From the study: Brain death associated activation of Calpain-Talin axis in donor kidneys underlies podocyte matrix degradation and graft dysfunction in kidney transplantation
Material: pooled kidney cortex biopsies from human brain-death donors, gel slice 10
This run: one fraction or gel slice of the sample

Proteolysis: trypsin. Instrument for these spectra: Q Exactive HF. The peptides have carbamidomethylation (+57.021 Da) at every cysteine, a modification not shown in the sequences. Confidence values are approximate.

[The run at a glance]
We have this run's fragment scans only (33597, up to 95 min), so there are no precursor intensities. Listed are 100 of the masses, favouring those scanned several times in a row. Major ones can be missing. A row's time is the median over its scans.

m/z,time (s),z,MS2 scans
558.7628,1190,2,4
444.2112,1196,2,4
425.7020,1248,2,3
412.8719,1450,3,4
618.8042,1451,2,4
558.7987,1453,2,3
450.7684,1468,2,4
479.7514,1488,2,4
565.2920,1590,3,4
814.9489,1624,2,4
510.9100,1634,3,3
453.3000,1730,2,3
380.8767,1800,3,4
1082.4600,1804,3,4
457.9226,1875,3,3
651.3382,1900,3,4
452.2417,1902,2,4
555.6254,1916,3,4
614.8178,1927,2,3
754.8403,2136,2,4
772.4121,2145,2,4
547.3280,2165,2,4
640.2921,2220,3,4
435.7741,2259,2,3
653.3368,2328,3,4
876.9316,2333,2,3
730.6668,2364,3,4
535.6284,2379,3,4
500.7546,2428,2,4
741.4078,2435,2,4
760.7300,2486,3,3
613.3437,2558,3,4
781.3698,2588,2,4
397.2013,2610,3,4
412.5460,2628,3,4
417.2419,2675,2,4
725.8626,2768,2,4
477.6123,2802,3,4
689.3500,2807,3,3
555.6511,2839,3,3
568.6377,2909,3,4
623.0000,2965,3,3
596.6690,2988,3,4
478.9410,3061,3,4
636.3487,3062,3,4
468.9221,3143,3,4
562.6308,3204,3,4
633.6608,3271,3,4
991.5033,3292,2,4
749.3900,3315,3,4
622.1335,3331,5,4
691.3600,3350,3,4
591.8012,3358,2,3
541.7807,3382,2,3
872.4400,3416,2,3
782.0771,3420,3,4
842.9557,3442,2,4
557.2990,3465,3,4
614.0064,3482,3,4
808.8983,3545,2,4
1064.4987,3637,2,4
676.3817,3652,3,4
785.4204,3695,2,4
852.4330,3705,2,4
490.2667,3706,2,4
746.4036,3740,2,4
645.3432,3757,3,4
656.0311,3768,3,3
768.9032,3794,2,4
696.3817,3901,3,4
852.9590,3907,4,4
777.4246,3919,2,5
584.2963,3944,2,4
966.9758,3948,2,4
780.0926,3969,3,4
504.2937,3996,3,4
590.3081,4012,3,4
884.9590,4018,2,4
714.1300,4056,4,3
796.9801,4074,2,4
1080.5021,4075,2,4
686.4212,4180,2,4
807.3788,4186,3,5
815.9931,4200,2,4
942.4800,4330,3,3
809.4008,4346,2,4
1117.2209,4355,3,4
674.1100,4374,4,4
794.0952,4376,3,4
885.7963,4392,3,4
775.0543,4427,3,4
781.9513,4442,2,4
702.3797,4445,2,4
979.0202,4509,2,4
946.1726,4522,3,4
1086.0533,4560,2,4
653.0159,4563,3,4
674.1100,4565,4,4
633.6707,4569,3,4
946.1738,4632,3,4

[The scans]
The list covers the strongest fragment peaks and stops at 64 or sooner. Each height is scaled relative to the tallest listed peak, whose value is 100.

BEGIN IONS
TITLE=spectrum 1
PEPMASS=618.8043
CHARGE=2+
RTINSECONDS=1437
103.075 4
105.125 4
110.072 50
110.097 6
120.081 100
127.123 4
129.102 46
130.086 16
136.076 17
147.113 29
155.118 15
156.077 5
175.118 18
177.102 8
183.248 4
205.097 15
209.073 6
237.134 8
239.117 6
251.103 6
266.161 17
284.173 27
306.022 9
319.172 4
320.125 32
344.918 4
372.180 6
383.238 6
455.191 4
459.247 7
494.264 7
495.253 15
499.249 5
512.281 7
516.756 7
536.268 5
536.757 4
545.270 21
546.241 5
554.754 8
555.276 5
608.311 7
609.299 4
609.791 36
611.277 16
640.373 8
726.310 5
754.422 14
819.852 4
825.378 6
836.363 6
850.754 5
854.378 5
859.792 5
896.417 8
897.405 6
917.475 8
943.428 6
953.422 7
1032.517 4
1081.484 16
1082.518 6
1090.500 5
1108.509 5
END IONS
Ions assigned: {"imm. F": 120.081, "imm. H": 110.072, "y1-H2O+": 129.102, "precursor-H2O++": 609.791, "b3+": 320.125, "y1+": 147.113, "y2+": 284.173, "y9++": 545.270, "y2-H2O+": 266.161, "imm. Y": 136.076, "y1-NH3+": 130.086, "y4-NH3+": 495.253, "b2+": 205.097, "y6+": 754.422, "a2+": 177.102, "y7+": 917.475, "int(VH)": 237.134, "y5+": 640.373, "y7++": 459.247, "y4-H2O+": 494.264, "b8+": 953.422, "y4+": 512.281, "y8++": 516.756, "y3+": 383.238, "b7-H2O+": 836.363, "b9+": 1090.500, "b7+": 854.378, "y9-H2O++": 536.268, "y9-NH3++": 536.757, "y8+": 1032.517}
Sequence: FGDYNKEVHK (confidence 99%)

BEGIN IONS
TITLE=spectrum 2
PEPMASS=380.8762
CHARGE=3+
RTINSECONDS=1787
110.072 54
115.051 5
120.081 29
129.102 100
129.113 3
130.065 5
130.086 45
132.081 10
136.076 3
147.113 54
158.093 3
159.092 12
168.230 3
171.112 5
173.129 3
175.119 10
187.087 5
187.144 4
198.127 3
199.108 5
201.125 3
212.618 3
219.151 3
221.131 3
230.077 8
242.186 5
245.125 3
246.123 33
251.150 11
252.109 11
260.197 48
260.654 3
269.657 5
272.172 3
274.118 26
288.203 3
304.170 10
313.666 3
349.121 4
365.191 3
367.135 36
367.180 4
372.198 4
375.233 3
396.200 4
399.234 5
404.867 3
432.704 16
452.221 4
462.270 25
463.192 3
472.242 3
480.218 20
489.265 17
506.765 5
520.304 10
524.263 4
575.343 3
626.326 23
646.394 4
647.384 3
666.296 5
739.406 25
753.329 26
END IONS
Ions assigned: {"y1-H2O+": 129.102, "y1+": 147.113, "imm. H": 110.072, "y2+": 260.197, "y1-NH3+": 130.086, "int(HND)": 367.135, "y6+": 739.406, "y5+": 626.326, "int(LHND)": 480.218, "y4+": 489.265, "b7-NH3++": 432.704, "imm. W": 159.092, "y8++": 506.765, "b2-NH3+": 199.108, "y2-H2O+": 242.186, "int(SWLH)": 524.263, "y4-NH3+": 472.242, "b2-H2O+": 198.127, "y5++": 313.666, "int(LHN)": 365.191}
Sequence: KSWLHNDLK (confidence 99%)

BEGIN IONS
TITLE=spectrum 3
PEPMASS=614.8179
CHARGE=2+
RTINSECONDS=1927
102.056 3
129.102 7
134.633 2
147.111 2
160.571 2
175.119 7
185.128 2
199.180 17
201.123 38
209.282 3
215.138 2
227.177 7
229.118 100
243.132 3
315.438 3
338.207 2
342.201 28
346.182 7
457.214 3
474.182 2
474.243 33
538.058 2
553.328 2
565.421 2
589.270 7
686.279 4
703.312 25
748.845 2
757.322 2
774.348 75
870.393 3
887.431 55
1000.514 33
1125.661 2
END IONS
Ions assigned: {"b2+": 229.118, "y7+": 774.348, "y8+": 887.431, "a2+": 201.123, "y4+": 474.243, "y9+": 1000.514, "b3+": 342.201, "y6+": 703.312, "int(II-CO)": 199.180, "y5+": 589.270, "y1+": 175.119, "int(II)": 227.177, "y3+": 346.182, "y6-NH3+": 686.279, "y4-NH3+": 457.214, "int(EI)": 243.132, "imm. E": 102.056, "y7-NH3+": 757.322, "int(IA)": 185.128, "int(EI-CO)": 215.138}
Sequence: VEIIANDQGNR (confidence 50%); else VEILANDQGNR (confidence 50%)

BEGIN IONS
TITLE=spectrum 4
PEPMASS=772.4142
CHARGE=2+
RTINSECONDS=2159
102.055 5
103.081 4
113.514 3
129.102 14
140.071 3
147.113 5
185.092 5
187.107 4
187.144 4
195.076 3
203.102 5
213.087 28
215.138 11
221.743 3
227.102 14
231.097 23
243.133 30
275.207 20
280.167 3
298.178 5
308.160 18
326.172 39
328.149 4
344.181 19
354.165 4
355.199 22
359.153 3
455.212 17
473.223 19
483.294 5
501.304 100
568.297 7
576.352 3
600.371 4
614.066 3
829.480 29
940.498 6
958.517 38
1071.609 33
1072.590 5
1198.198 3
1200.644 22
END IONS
Ions assigned: {"y4+": 501.304, "b3-H2O+": 326.172, "y8+": 958.517, "y9+": 1071.609, "int(IE)": 243.133, "y7+": 829.480, "b2-H2O+": 213.087, "b2+": 231.097, "int(PEK)": 355.199, "y10+": 1200.644, "y2+": 275.207, "b4+": 473.223, "b3+": 344.181, "b4-H2O+": 455.212, "y1-H2O+": 129.102, "int(PE)": 227.102, "int(TI)": 215.138, "b5-H2O+": 568.297, "y1+": 147.113, "y4-H2O+": 483.294, "a2+": 203.102, "a1+": 102.055, "y5+": 600.371, "int(TI-CO)": 187.144, "int(ETQ)": 359.153}
Sequence: ETIEIETQVPEKK (confidence 99%)

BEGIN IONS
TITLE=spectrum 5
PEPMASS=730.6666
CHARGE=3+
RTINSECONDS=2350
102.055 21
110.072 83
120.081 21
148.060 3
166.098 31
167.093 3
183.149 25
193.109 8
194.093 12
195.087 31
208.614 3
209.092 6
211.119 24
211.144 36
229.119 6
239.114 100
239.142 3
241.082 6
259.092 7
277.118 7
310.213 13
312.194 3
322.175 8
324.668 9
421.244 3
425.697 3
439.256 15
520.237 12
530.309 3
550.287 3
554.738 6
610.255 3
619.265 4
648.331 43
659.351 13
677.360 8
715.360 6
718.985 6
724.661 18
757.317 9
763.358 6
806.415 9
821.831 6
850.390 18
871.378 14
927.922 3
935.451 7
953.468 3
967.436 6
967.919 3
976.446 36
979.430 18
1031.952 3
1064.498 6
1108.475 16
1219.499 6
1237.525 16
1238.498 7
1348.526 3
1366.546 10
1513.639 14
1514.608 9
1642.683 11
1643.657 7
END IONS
Ions assigned: {"b2+": 239.114, "imm. H": 110.072, "y5+": 648.331, "int(PL)": 211.144, "y16++": 976.446, "int(PL-CO)": 183.149, "a2+": 211.119, "imm. E": 102.055, "imm. F": 120.081, "precursor-H2O+++": 724.661, "y7+": 850.390, "y8+": 979.430, "y9+": 1108.475, "y10+": 1237.525, "int(PLVE)": 439.256, "y12+": 1513.639, "y14++": 871.378, "int(PLV)": 310.213, "b6-H2O+": 659.351, "y4+": 520.237, "y13+": 1642.683, "y11+": 1366.546, "y5++": 324.668, "y12++": 757.317, "b7-H2O+": 806.415, "b6+": 677.360, "int(EE)": 259.092, "b8-H2O+": 935.451, "int(EF)": 277.118, "int(VE)": 229.119, "b9-H2O+": 1064.498, "int(EE-H2O)": 241.082, "y9++": 554.738, "y16-H2O++": 967.436, "y10-H2O+": 1219.499, "y13++": 821.831, "y6+": 763.358, "y10++": 619.265, "y7++": 425.697, "y10-H2O++": 610.255, "y1+": 148.060, "b5-H2O+": 530.309, "b8+": 953.468, "int(TPL)": 312.194, "y11-H2O+": 1348.526, "y16-NH3++": 967.919, "y15++": 927.922}
Sequence: HTPLVEFEEEESDKRESE (confidence 99%)

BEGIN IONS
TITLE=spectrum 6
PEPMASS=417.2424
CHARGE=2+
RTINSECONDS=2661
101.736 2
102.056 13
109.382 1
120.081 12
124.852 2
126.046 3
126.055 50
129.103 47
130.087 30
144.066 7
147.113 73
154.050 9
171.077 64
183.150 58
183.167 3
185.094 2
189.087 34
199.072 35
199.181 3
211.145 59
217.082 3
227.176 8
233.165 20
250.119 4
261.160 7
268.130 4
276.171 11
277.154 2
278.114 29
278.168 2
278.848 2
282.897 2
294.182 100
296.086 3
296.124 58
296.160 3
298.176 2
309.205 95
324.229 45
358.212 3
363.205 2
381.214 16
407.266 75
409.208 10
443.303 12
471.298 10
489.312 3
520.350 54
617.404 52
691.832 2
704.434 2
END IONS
Ions assigned: {"y2+": 294.182, "y5++": 309.205, "y3+": 407.266, "y1+": 147.113, "int(PL)": 211.145, "int(PL-CO)": 183.150, "b3-H2O+": 296.124, "y4+": 520.350, "y5+": 617.404, "y1-H2O+": 129.103, "int(PLL)": 324.229, "b2-H2O+": 199.072, "a2+": 189.087, "y1-NH3+": 130.087, "int(LF-CO)": 233.165, "a1+": 102.056, "imm. F": 120.081, "y2-H2O+": 276.171, "b4-H2O+": 409.208, "int(PLLF)": 471.298, "int(LL)": 227.176, "int(LF)": 261.160, "b2+": 217.082, "int(LL-CO)": 199.181, "y6+": 704.434, "int(SPL)": 298.176, "y2-NH3+": 277.154, "int(SP)": 185.094}
Sequence: ESPLLFK (confidence 99%)

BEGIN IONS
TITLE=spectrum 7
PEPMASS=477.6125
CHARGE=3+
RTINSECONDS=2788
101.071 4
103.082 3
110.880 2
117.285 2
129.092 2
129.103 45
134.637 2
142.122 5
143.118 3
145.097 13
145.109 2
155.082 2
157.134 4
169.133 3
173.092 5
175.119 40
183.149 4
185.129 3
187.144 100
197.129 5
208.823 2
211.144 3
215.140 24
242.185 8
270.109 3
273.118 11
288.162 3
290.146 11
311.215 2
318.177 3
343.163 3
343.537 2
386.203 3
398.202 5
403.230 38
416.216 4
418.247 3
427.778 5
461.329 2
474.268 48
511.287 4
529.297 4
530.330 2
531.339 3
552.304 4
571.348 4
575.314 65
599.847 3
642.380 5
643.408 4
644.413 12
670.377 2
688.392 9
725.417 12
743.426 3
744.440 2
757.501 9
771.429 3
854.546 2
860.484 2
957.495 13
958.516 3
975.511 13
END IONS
Ions assigned: {"a2+": 187.144, "y5+": 575.314, "y4+": 474.268, "y1+": 175.119, "y3+": 403.230, "b2+": 215.140, "y9+": 975.511, "y9-H2O+": 957.495, "int(AT-CO)": 145.097, "b7-H2O+": 725.417, "y2+": 290.146, "y2-NH3+": 273.118, "y6+": 688.392, "int(LK)": 242.185, "b6+": 642.380, "int(AT)": 173.092, "b2-H2O+": 197.129, "b5+": 571.348, "y10++": 552.304, "int(KDAT)": 416.216, "int(AL-CO)": 157.134, "b7+": 743.426, "y7-H2O+": 771.429, "int(AL)": 185.129, "y3-NH3+": 386.203, "y5++": 288.162, "y11-H2O++": 599.847, "int(AT-H2O)": 155.082, "y8+": 860.484}
Sequence: TILKDATLTALDR (confidence 99%)

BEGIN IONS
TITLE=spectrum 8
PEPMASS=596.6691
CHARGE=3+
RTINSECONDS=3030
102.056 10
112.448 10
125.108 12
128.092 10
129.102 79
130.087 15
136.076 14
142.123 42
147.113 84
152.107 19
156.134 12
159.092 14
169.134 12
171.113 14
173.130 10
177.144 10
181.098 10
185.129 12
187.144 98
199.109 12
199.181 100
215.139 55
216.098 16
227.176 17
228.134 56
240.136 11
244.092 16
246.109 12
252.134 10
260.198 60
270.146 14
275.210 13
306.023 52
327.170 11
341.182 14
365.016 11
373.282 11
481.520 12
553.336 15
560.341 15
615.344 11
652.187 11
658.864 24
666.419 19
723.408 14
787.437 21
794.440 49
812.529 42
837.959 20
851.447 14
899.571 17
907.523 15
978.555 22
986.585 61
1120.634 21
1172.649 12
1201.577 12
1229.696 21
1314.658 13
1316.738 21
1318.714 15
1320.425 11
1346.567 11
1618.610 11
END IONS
Ions assigned: {"y3++": 187.144, "y1+": 147.113, "y1-H2O+": 129.102, "y9+": 986.585, "y2+": 260.198, "b2+": 215.139, "y7+": 812.529, "y12++": 658.864, "y15++": 787.437, "y12+": 1316.738, "y11+": 1229.696, "y16++": 837.959, "int(PKDVIL)": 666.419, "y8+": 899.571, "y1-NH3+": 130.087, "int(PKDVI)": 553.336, "imm. W": 159.092, "b4-H2O+": 341.182, "y10+": 1172.649, "int(TGS)": 246.109, "y3+": 373.282, "y11++": 615.344}
Sequence: LTGSLSGWSSPKDVILK (confidence 99%)

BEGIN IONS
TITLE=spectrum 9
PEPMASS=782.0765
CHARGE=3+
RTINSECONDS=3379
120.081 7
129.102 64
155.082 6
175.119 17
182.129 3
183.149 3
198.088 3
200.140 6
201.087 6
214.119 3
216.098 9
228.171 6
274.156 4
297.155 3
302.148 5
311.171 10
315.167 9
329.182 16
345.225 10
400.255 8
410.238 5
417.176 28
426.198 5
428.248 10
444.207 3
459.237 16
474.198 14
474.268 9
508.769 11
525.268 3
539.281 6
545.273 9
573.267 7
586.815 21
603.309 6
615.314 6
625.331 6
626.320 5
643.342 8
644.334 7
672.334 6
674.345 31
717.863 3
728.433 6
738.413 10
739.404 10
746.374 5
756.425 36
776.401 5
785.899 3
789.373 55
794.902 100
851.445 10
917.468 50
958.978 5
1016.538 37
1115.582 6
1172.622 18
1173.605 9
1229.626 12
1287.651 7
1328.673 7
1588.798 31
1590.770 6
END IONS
Ions assigned: {"y15++": 794.902, "y7+": 789.373, "y8+": 917.468, "y9+": 1016.538, "b7+": 756.425, "y15+": 1588.798, "y6+": 674.345, "int(PGFD)": 417.176, "y11++": 586.815, "y11+": 1172.622, "y1+": 175.119, "y8++": 459.237, "b3+": 329.182, "int(PGFDG)": 474.198, "b12+": 1229.626, "y9++": 508.769, "y16++": 851.445, "b7-H2O+": 738.413, "b3-H2O+": 311.171, "y3+": 345.225, "b7-NH3+": 739.404, "b4+": 428.248, "y4+": 474.268, "int(NT)": 216.098, "int(VNT)": 315.167, "a4+": 400.255, "b6+": 643.342, "imm. F": 120.081, "y12++": 644.334, "int(PGFDGV)": 573.267, "y12+": 1287.651, "b13+": 1328.673, "int(VK)": 228.171, "y5+": 603.309, "int(PG)": 155.082, "b2+": 200.140, "b6-H2O+": 625.331, "a7+": 728.433, "b12++": 615.314, "int(AE)": 201.087, "precursor-NH3+++": 776.401, "int(PGF)": 302.148, "b6-NH3+": 626.320, "y18++": 958.978, "y14++": 746.374, "b4-H2O+": 410.238, "int(EVNT)": 444.207, "int(VNT-H2O)": 297.155, "b2-H2O+": 182.129, "y15-H2O++": 785.899, "b5-NH3+": 525.268, "y13++": 717.863, "int(NT-H2O)": 198.088, "int(VN)": 214.119}
Sequence: KAEVNTIPGFDGVVKDAEEAVR (confidence 99%)

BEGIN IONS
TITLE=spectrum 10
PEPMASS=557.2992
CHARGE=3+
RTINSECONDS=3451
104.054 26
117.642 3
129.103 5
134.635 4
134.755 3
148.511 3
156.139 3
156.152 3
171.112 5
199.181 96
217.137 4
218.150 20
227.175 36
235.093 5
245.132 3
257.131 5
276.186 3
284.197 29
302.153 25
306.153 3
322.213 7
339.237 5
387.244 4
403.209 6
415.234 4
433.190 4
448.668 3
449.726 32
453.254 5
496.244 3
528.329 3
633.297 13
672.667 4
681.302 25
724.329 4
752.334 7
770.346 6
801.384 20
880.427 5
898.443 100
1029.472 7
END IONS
Ions assigned: {"y8+": 898.443, "a2+": 199.181, "b2+": 227.175, "y8++": 449.726, "int(ILG)": 284.197, "imm. M": 104.054, "int(GLM)": 302.153, "int(PPAHYD)": 681.302, "y7+": 801.384, "y2+": 218.150, "y5+": 633.297, "y9+": 1029.472, "int(PPAH)": 403.209, "y1-H2O+": 129.103, "int(LG)": 171.112, "y8-H2O+": 880.427, "int(LGLM)": 415.234, "int(LM-CO)": 217.137, "int(GLMM)": 433.190, "y4+": 496.244, "int(LM)": 245.132, "int(PAH)": 306.153}
Sequence: LILGLMMPPAHYDAK (confidence 99%)

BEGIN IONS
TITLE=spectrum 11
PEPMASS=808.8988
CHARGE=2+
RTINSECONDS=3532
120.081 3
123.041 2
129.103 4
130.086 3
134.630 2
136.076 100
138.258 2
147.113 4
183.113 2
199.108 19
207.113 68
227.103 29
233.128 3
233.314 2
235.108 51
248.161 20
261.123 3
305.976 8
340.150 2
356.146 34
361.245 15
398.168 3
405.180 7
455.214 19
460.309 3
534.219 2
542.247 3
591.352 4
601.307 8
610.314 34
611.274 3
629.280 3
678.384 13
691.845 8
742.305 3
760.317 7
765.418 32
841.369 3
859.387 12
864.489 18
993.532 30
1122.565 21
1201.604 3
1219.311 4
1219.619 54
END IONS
Ions assigned: {"imm. Y": 136.076, "a2+": 207.113, "y11+": 1219.619, "b2+": 235.108, "y11++": 610.314, "int(PEE)": 356.146, "y7+": 765.418, "y9+": 993.532, "int(PE)": 227.103, "y10+": 1122.565, "y2+": 248.161, "int(PE-CO)": 199.108, "int(PEEV)": 455.214, "y8+": 864.489, "y3+": 361.245, "y6+": 678.384, "y12++": 691.845, "y11-H2O++": 601.307, "int(VSSM)": 405.180, "y1-H2O+": 129.103, "y5+": 591.352, "y1+": 147.113, "int(YP)": 261.123, "y11-H2O+": 1201.604, "y1-NH3+": 130.086, "int(PEEVS)": 542.247, "b3+": 398.168, "int(YP-CO)": 233.128, "int(PEEVSS)": 629.280, "y4+": 460.309, "imm. F": 120.081}
Sequence: SFYPEEVSSMVLTK (confidence 99%)

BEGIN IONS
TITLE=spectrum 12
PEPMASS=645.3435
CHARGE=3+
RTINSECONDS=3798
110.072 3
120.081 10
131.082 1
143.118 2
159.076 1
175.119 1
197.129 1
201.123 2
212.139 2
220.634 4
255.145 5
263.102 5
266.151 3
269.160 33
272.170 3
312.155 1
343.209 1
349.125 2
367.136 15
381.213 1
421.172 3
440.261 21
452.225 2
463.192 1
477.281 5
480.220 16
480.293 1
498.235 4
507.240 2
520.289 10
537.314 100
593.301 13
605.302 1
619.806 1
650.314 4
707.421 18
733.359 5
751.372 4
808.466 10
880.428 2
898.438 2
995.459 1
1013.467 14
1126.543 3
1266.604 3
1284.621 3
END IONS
Ions assigned: {"y5+": 537.314, "y5++": 269.160, "y4+": 440.261, "y7+": 707.421, "b4+": 480.220, "b3+": 367.136, "b9+": 1013.467, "b5+": 593.301, "y8+": 808.466, "imm. F": 120.081, "y5-NH3+": 520.289, "b7-H2O+": 733.359, "y2-NH3+": 255.145, "int(FD)": 263.102, "b9-H2O++": 498.235, "b7+": 751.372, "y4++": 220.634, "b12+": 1284.621, "imm. H": 110.072, "y2+": 272.170, "b12-H2O+": 1266.604, "int(GTFD)": 421.172, "b10+": 1126.543, "int(PPA)": 266.151, "b8+": 898.438, "b3-H2O+": 349.125, "a4+": 452.225, "b9++": 507.240, "b8-H2O+": 880.428, "y3+": 343.209, "b4-NH3+": 463.192, "b9-H2O+": 995.459, "y1+": 175.119, "int(GT)": 159.076, "int(GT-CO)": 131.082, "b11-H2O++": 605.302}
Sequence: DNHLLGTFDLTGIPPAPR (confidence 99%)

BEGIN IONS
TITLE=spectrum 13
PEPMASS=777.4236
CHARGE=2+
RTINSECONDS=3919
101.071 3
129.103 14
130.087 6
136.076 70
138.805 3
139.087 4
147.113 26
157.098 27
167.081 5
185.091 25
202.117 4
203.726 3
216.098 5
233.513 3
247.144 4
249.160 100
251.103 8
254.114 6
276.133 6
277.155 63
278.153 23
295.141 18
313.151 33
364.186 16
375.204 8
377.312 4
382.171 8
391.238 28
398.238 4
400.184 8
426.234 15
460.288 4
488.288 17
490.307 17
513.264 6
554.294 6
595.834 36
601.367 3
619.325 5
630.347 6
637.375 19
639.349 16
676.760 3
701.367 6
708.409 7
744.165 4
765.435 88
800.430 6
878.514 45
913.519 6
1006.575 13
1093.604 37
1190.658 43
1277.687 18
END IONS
Ions assigned: {"a2+": 249.160, "y7+": 765.435, "imm. Y": 136.076, "b2+": 277.155, "y8+": 878.514, "y11+": 1190.658, "y10+": 1093.604, "y11++": 595.834, "int(PSQ)": 313.151, "y3+": 391.238, "int(SP-CO)": 157.098, "y1+": 147.113, "int(SP)": 185.091, "y2+": 278.153, "y5+": 637.375, "int(PSQ-H2O)": 295.141, "y12+": 1277.687, "y4+": 490.307, "b3+": 364.186, "y12++": 639.349, "int(PSQI)": 426.234, "y1-H2O+": 129.103, "y9+": 1006.575, "int(GAFV)": 375.204, "int(SPSQ)": 400.184, "int(YS)": 251.103, "y6+": 708.409, "int(GAF)": 276.133, "y12-H2O++": 630.347, "y1-NH3+": 130.087, "int(PSQIGA)": 554.294, "int(SQ)": 216.098, "int(SP-H2O)": 167.081, "int(FV)": 247.144, "imm. Q": 101.071}
Sequence: LYSPSQIGAFVLMK (confidence 99%)

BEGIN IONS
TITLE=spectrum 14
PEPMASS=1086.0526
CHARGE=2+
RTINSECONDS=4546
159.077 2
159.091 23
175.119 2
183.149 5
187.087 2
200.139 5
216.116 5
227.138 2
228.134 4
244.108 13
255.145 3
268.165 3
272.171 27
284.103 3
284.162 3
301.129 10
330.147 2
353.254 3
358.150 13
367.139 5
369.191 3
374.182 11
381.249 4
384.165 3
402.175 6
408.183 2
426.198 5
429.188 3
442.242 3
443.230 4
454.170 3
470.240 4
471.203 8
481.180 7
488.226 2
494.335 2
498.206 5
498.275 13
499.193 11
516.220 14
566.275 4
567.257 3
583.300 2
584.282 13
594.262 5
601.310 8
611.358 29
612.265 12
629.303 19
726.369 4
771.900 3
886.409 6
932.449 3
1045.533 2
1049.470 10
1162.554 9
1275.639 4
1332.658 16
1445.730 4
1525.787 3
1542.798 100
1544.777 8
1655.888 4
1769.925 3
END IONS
Ions assigned: {"y13+": 1542.798, "y5+": 611.358, "y2+": 272.171, "imm. W": 159.091, "b6+": 629.303, "y11+": 1332.658, "b5+": 516.220, "int(GWN)": 358.150, "int(GW)": 244.108, "b5-NH3+": 499.193, "a4+": 374.182, "int(WN)": 301.129, "y8+": 1049.470, "y9+": 1162.554, "a6+": 601.310, "y7+": 886.409, "b4+": 402.175, "int(NI-CO)": 200.139, "b5-H2O+": 498.206, "int(NI)": 228.134, "b13+": 1445.730, "y14+": 1655.888, "int(IPIG)": 381.249, "y10+": 1275.639, "b4-H2O+": 384.165, "int(AGWN)": 429.188, "int(PIG)": 268.165, "y13++": 771.900, "y15+": 1769.925, "y2-NH3+": 255.145, "y13-NH3+": 1525.787, "int(PIGLL)": 494.335, "y1+": 175.119, "a5+": 488.226, "b2+": 159.077}
Sequence: SAGWNIPIGLLYCDLPEPR (confidence 99%)

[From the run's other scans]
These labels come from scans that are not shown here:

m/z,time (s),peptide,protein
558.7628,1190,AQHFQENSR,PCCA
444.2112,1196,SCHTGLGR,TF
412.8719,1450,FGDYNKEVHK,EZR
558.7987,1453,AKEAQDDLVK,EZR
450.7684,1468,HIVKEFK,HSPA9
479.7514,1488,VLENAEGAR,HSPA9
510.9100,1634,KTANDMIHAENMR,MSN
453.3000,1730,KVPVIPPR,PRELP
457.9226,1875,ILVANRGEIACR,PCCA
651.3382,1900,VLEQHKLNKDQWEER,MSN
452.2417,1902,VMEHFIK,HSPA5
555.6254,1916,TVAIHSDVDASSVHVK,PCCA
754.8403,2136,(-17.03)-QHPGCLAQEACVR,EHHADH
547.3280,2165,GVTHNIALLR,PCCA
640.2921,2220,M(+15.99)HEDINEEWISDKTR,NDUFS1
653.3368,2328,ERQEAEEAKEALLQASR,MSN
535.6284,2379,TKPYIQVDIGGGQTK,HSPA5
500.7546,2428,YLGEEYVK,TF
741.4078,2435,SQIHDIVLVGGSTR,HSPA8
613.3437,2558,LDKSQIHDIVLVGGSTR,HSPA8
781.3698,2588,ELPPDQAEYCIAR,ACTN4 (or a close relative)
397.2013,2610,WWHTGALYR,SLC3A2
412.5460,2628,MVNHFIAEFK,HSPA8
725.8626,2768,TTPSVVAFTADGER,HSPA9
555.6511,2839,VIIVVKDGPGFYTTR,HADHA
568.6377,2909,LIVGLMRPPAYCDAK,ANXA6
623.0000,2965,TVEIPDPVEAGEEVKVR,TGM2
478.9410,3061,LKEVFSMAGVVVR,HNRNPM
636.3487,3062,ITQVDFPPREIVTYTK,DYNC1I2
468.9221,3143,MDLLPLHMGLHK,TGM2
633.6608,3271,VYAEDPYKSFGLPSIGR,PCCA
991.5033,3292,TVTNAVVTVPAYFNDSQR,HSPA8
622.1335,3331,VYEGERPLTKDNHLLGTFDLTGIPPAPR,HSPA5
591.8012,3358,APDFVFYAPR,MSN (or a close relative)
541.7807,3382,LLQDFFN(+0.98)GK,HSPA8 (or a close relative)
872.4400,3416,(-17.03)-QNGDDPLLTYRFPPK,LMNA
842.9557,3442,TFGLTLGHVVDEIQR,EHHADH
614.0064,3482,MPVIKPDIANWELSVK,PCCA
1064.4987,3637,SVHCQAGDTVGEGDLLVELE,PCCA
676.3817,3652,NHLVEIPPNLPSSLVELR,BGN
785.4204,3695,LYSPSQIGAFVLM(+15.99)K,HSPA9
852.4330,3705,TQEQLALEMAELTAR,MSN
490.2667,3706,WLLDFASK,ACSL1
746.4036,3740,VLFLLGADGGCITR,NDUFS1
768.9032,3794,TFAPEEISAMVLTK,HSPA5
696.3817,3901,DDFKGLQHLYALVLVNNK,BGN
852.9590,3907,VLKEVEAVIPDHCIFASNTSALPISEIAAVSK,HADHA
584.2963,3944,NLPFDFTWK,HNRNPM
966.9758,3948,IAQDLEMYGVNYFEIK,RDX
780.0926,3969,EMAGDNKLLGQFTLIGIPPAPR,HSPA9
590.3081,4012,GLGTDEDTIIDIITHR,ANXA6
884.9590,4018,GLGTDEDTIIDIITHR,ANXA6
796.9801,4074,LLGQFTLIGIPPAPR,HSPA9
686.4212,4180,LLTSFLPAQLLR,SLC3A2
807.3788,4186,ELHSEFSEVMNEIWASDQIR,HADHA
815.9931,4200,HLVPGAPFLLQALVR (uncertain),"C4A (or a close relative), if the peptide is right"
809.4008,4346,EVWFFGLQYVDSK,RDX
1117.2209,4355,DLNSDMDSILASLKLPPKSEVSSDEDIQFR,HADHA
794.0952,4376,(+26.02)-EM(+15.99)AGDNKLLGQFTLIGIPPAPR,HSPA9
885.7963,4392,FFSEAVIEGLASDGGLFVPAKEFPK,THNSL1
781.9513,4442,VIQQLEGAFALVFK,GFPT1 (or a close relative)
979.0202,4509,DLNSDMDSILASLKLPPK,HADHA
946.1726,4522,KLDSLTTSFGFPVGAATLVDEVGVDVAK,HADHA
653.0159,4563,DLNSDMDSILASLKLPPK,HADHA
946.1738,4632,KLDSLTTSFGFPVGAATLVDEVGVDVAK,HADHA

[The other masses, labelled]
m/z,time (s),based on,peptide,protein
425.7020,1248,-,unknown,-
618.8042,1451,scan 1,FGDYNKEVHK,EZR
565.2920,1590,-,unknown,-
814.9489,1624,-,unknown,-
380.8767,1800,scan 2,KSWLHNDLK,NDUFS1
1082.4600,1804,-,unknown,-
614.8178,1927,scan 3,VEIIANDQGNR (I or L uncertain),HSPA1A (or a close relative)
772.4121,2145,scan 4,ETIEIETQVPEKK,SLC5A1
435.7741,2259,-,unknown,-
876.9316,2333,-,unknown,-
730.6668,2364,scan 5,HTPLVEFEEEESDKRESE,MCCC1
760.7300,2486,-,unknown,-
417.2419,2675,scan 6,ESPLLFK,MSN
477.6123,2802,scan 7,TILKDATLTALDR,HADHA
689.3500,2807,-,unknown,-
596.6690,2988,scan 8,LTGSLSGWSSPKDVILK,ACO2
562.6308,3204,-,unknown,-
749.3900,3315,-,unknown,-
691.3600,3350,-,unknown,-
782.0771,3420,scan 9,KAEVNTIPGFDGVVKDAEEAVR,PCCA
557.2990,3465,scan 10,LILGLMMPPAHYDAK,ANXA6
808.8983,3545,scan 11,SFYPEEVSSMVLTK,HSPA8
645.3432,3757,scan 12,DNHLLGTFDLTGIPPAPR,HSPA5
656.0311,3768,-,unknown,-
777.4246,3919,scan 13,LYSPSQIGAFVLMK,HSPA9
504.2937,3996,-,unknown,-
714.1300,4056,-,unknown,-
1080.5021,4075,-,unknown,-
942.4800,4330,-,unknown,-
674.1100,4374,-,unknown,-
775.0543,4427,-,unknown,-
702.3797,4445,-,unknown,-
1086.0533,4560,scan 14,SAGWNIPIGLLYCDLPEPR,TF
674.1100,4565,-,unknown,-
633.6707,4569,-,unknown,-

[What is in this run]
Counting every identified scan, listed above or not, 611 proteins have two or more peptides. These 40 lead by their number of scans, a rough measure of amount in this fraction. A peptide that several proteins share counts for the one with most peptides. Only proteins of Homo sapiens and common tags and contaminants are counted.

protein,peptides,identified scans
"Moesin (MSN, P26038)",85,339
"Trifunctional enzyme subunit alpha, mitochondrial (HADHA, P40939)",75,338
"Endoplasmic reticulum chaperone BiP (HSPA5, P11021)",61,210
"Stress-70 protein, mitochondrial (HSPA9, P38646)",69,205
"Peroxisomal bifunctional enzyme (EHHADH, Q08426)",65,158
"Prelamin-A/C (LMNA, P02545)",77,156
"Ezrin (EZR, P15311)",57,154
"Propionyl-CoA carboxylase alpha chain, mitochondrial (PCCA, P05165)",59,153
"Annexin A6 (ANXA6, P08133)",66,150
"Heat shock cognate 71 kDa protein (HSPA8, P11142)",40,137
"NADH-ubiquinone oxidoreductase 75 kDa subunit, mitochondrial (NDUFS1, P28331)",53,132
"Long-chain-fatty-acid--CoA ligase 1 (ACSL1, P33121)",51,118
"Serotransferrin (TF, P02787)",61,117
"Heterogeneous nuclear ribonucleoprotein M (HNRNPM, P52272)",58,111
"Caldesmon (CALD1, Q05682)",60,106
"Albumin (ALB, P02768)",48,88
"Methylmalonyl-CoA mutase, mitochondrial (MMUT, P22033)",47,73
"Radixin (RDX, P35241)",42,73
"Protein disulfide-isomerase A4 (PDIA4, P13667)",45,69
"ATP-dependent 6-phosphofructokinase, liver type (PFKL, P17858)",41,69
"Heat shock protein 75 kDa, mitochondrial (TRAP1, Q12931)",44,67
"Methylcrotonoyl-CoA carboxylase subunit alpha, mitochondrial (MCCC1, Q96RQ3)",36,66
"Calpain-2 catalytic subunit (CAPN2, P17655)",41,65
"NADPH--cytochrome P450 reductase (POR, P16435)",42,63
"X-ray repair cross-complementing protein 6 (XRCC6, P12956)",38,63
"Polyadenylate-binding protein 1 (PABPC1, P11940)",38,55
"Mitochondrial inner membrane m-AAA protease component AFG3L2 (AFG3L2, Q9Y4W6)",42,53
"Src substrate cortactin (CTTN, Q14247)",40,53
"Alpha-actinin-4 (ACTN4, O43707)",36,52
"Mitochondrial proton/calcium exchanger protein (LETM1, O95202)",38,51
"Peroxisomal multifunctional enzyme type 2 (HSD17B4, P51659)",33,50
"Calnexin (CANX, P27824)",30,49
"Pyruvate carboxylase, mitochondrial (PC, P11498)",42,46
"Heat shock 70 kDa protein 1A (HSPA1A, P0DMV8)",29,46
"Sodium/potassium-transporting ATPase subunit alpha-1 (ATP1A1, P05023)",35,45
"Glycine--tRNA ligase (GARS1, P41250)",32,45
"1,4-alpha-glucan-branching enzyme (GBE1, Q04446)",23,44
"Heat shock 70 kDa protein 12A (HSPA12A, O43301)",33,43
"Acylamino-acid-releasing enzyme (APEH, P13798)",27,43
"Septin-9 (SEPTIN9, Q9UHD8)",33,39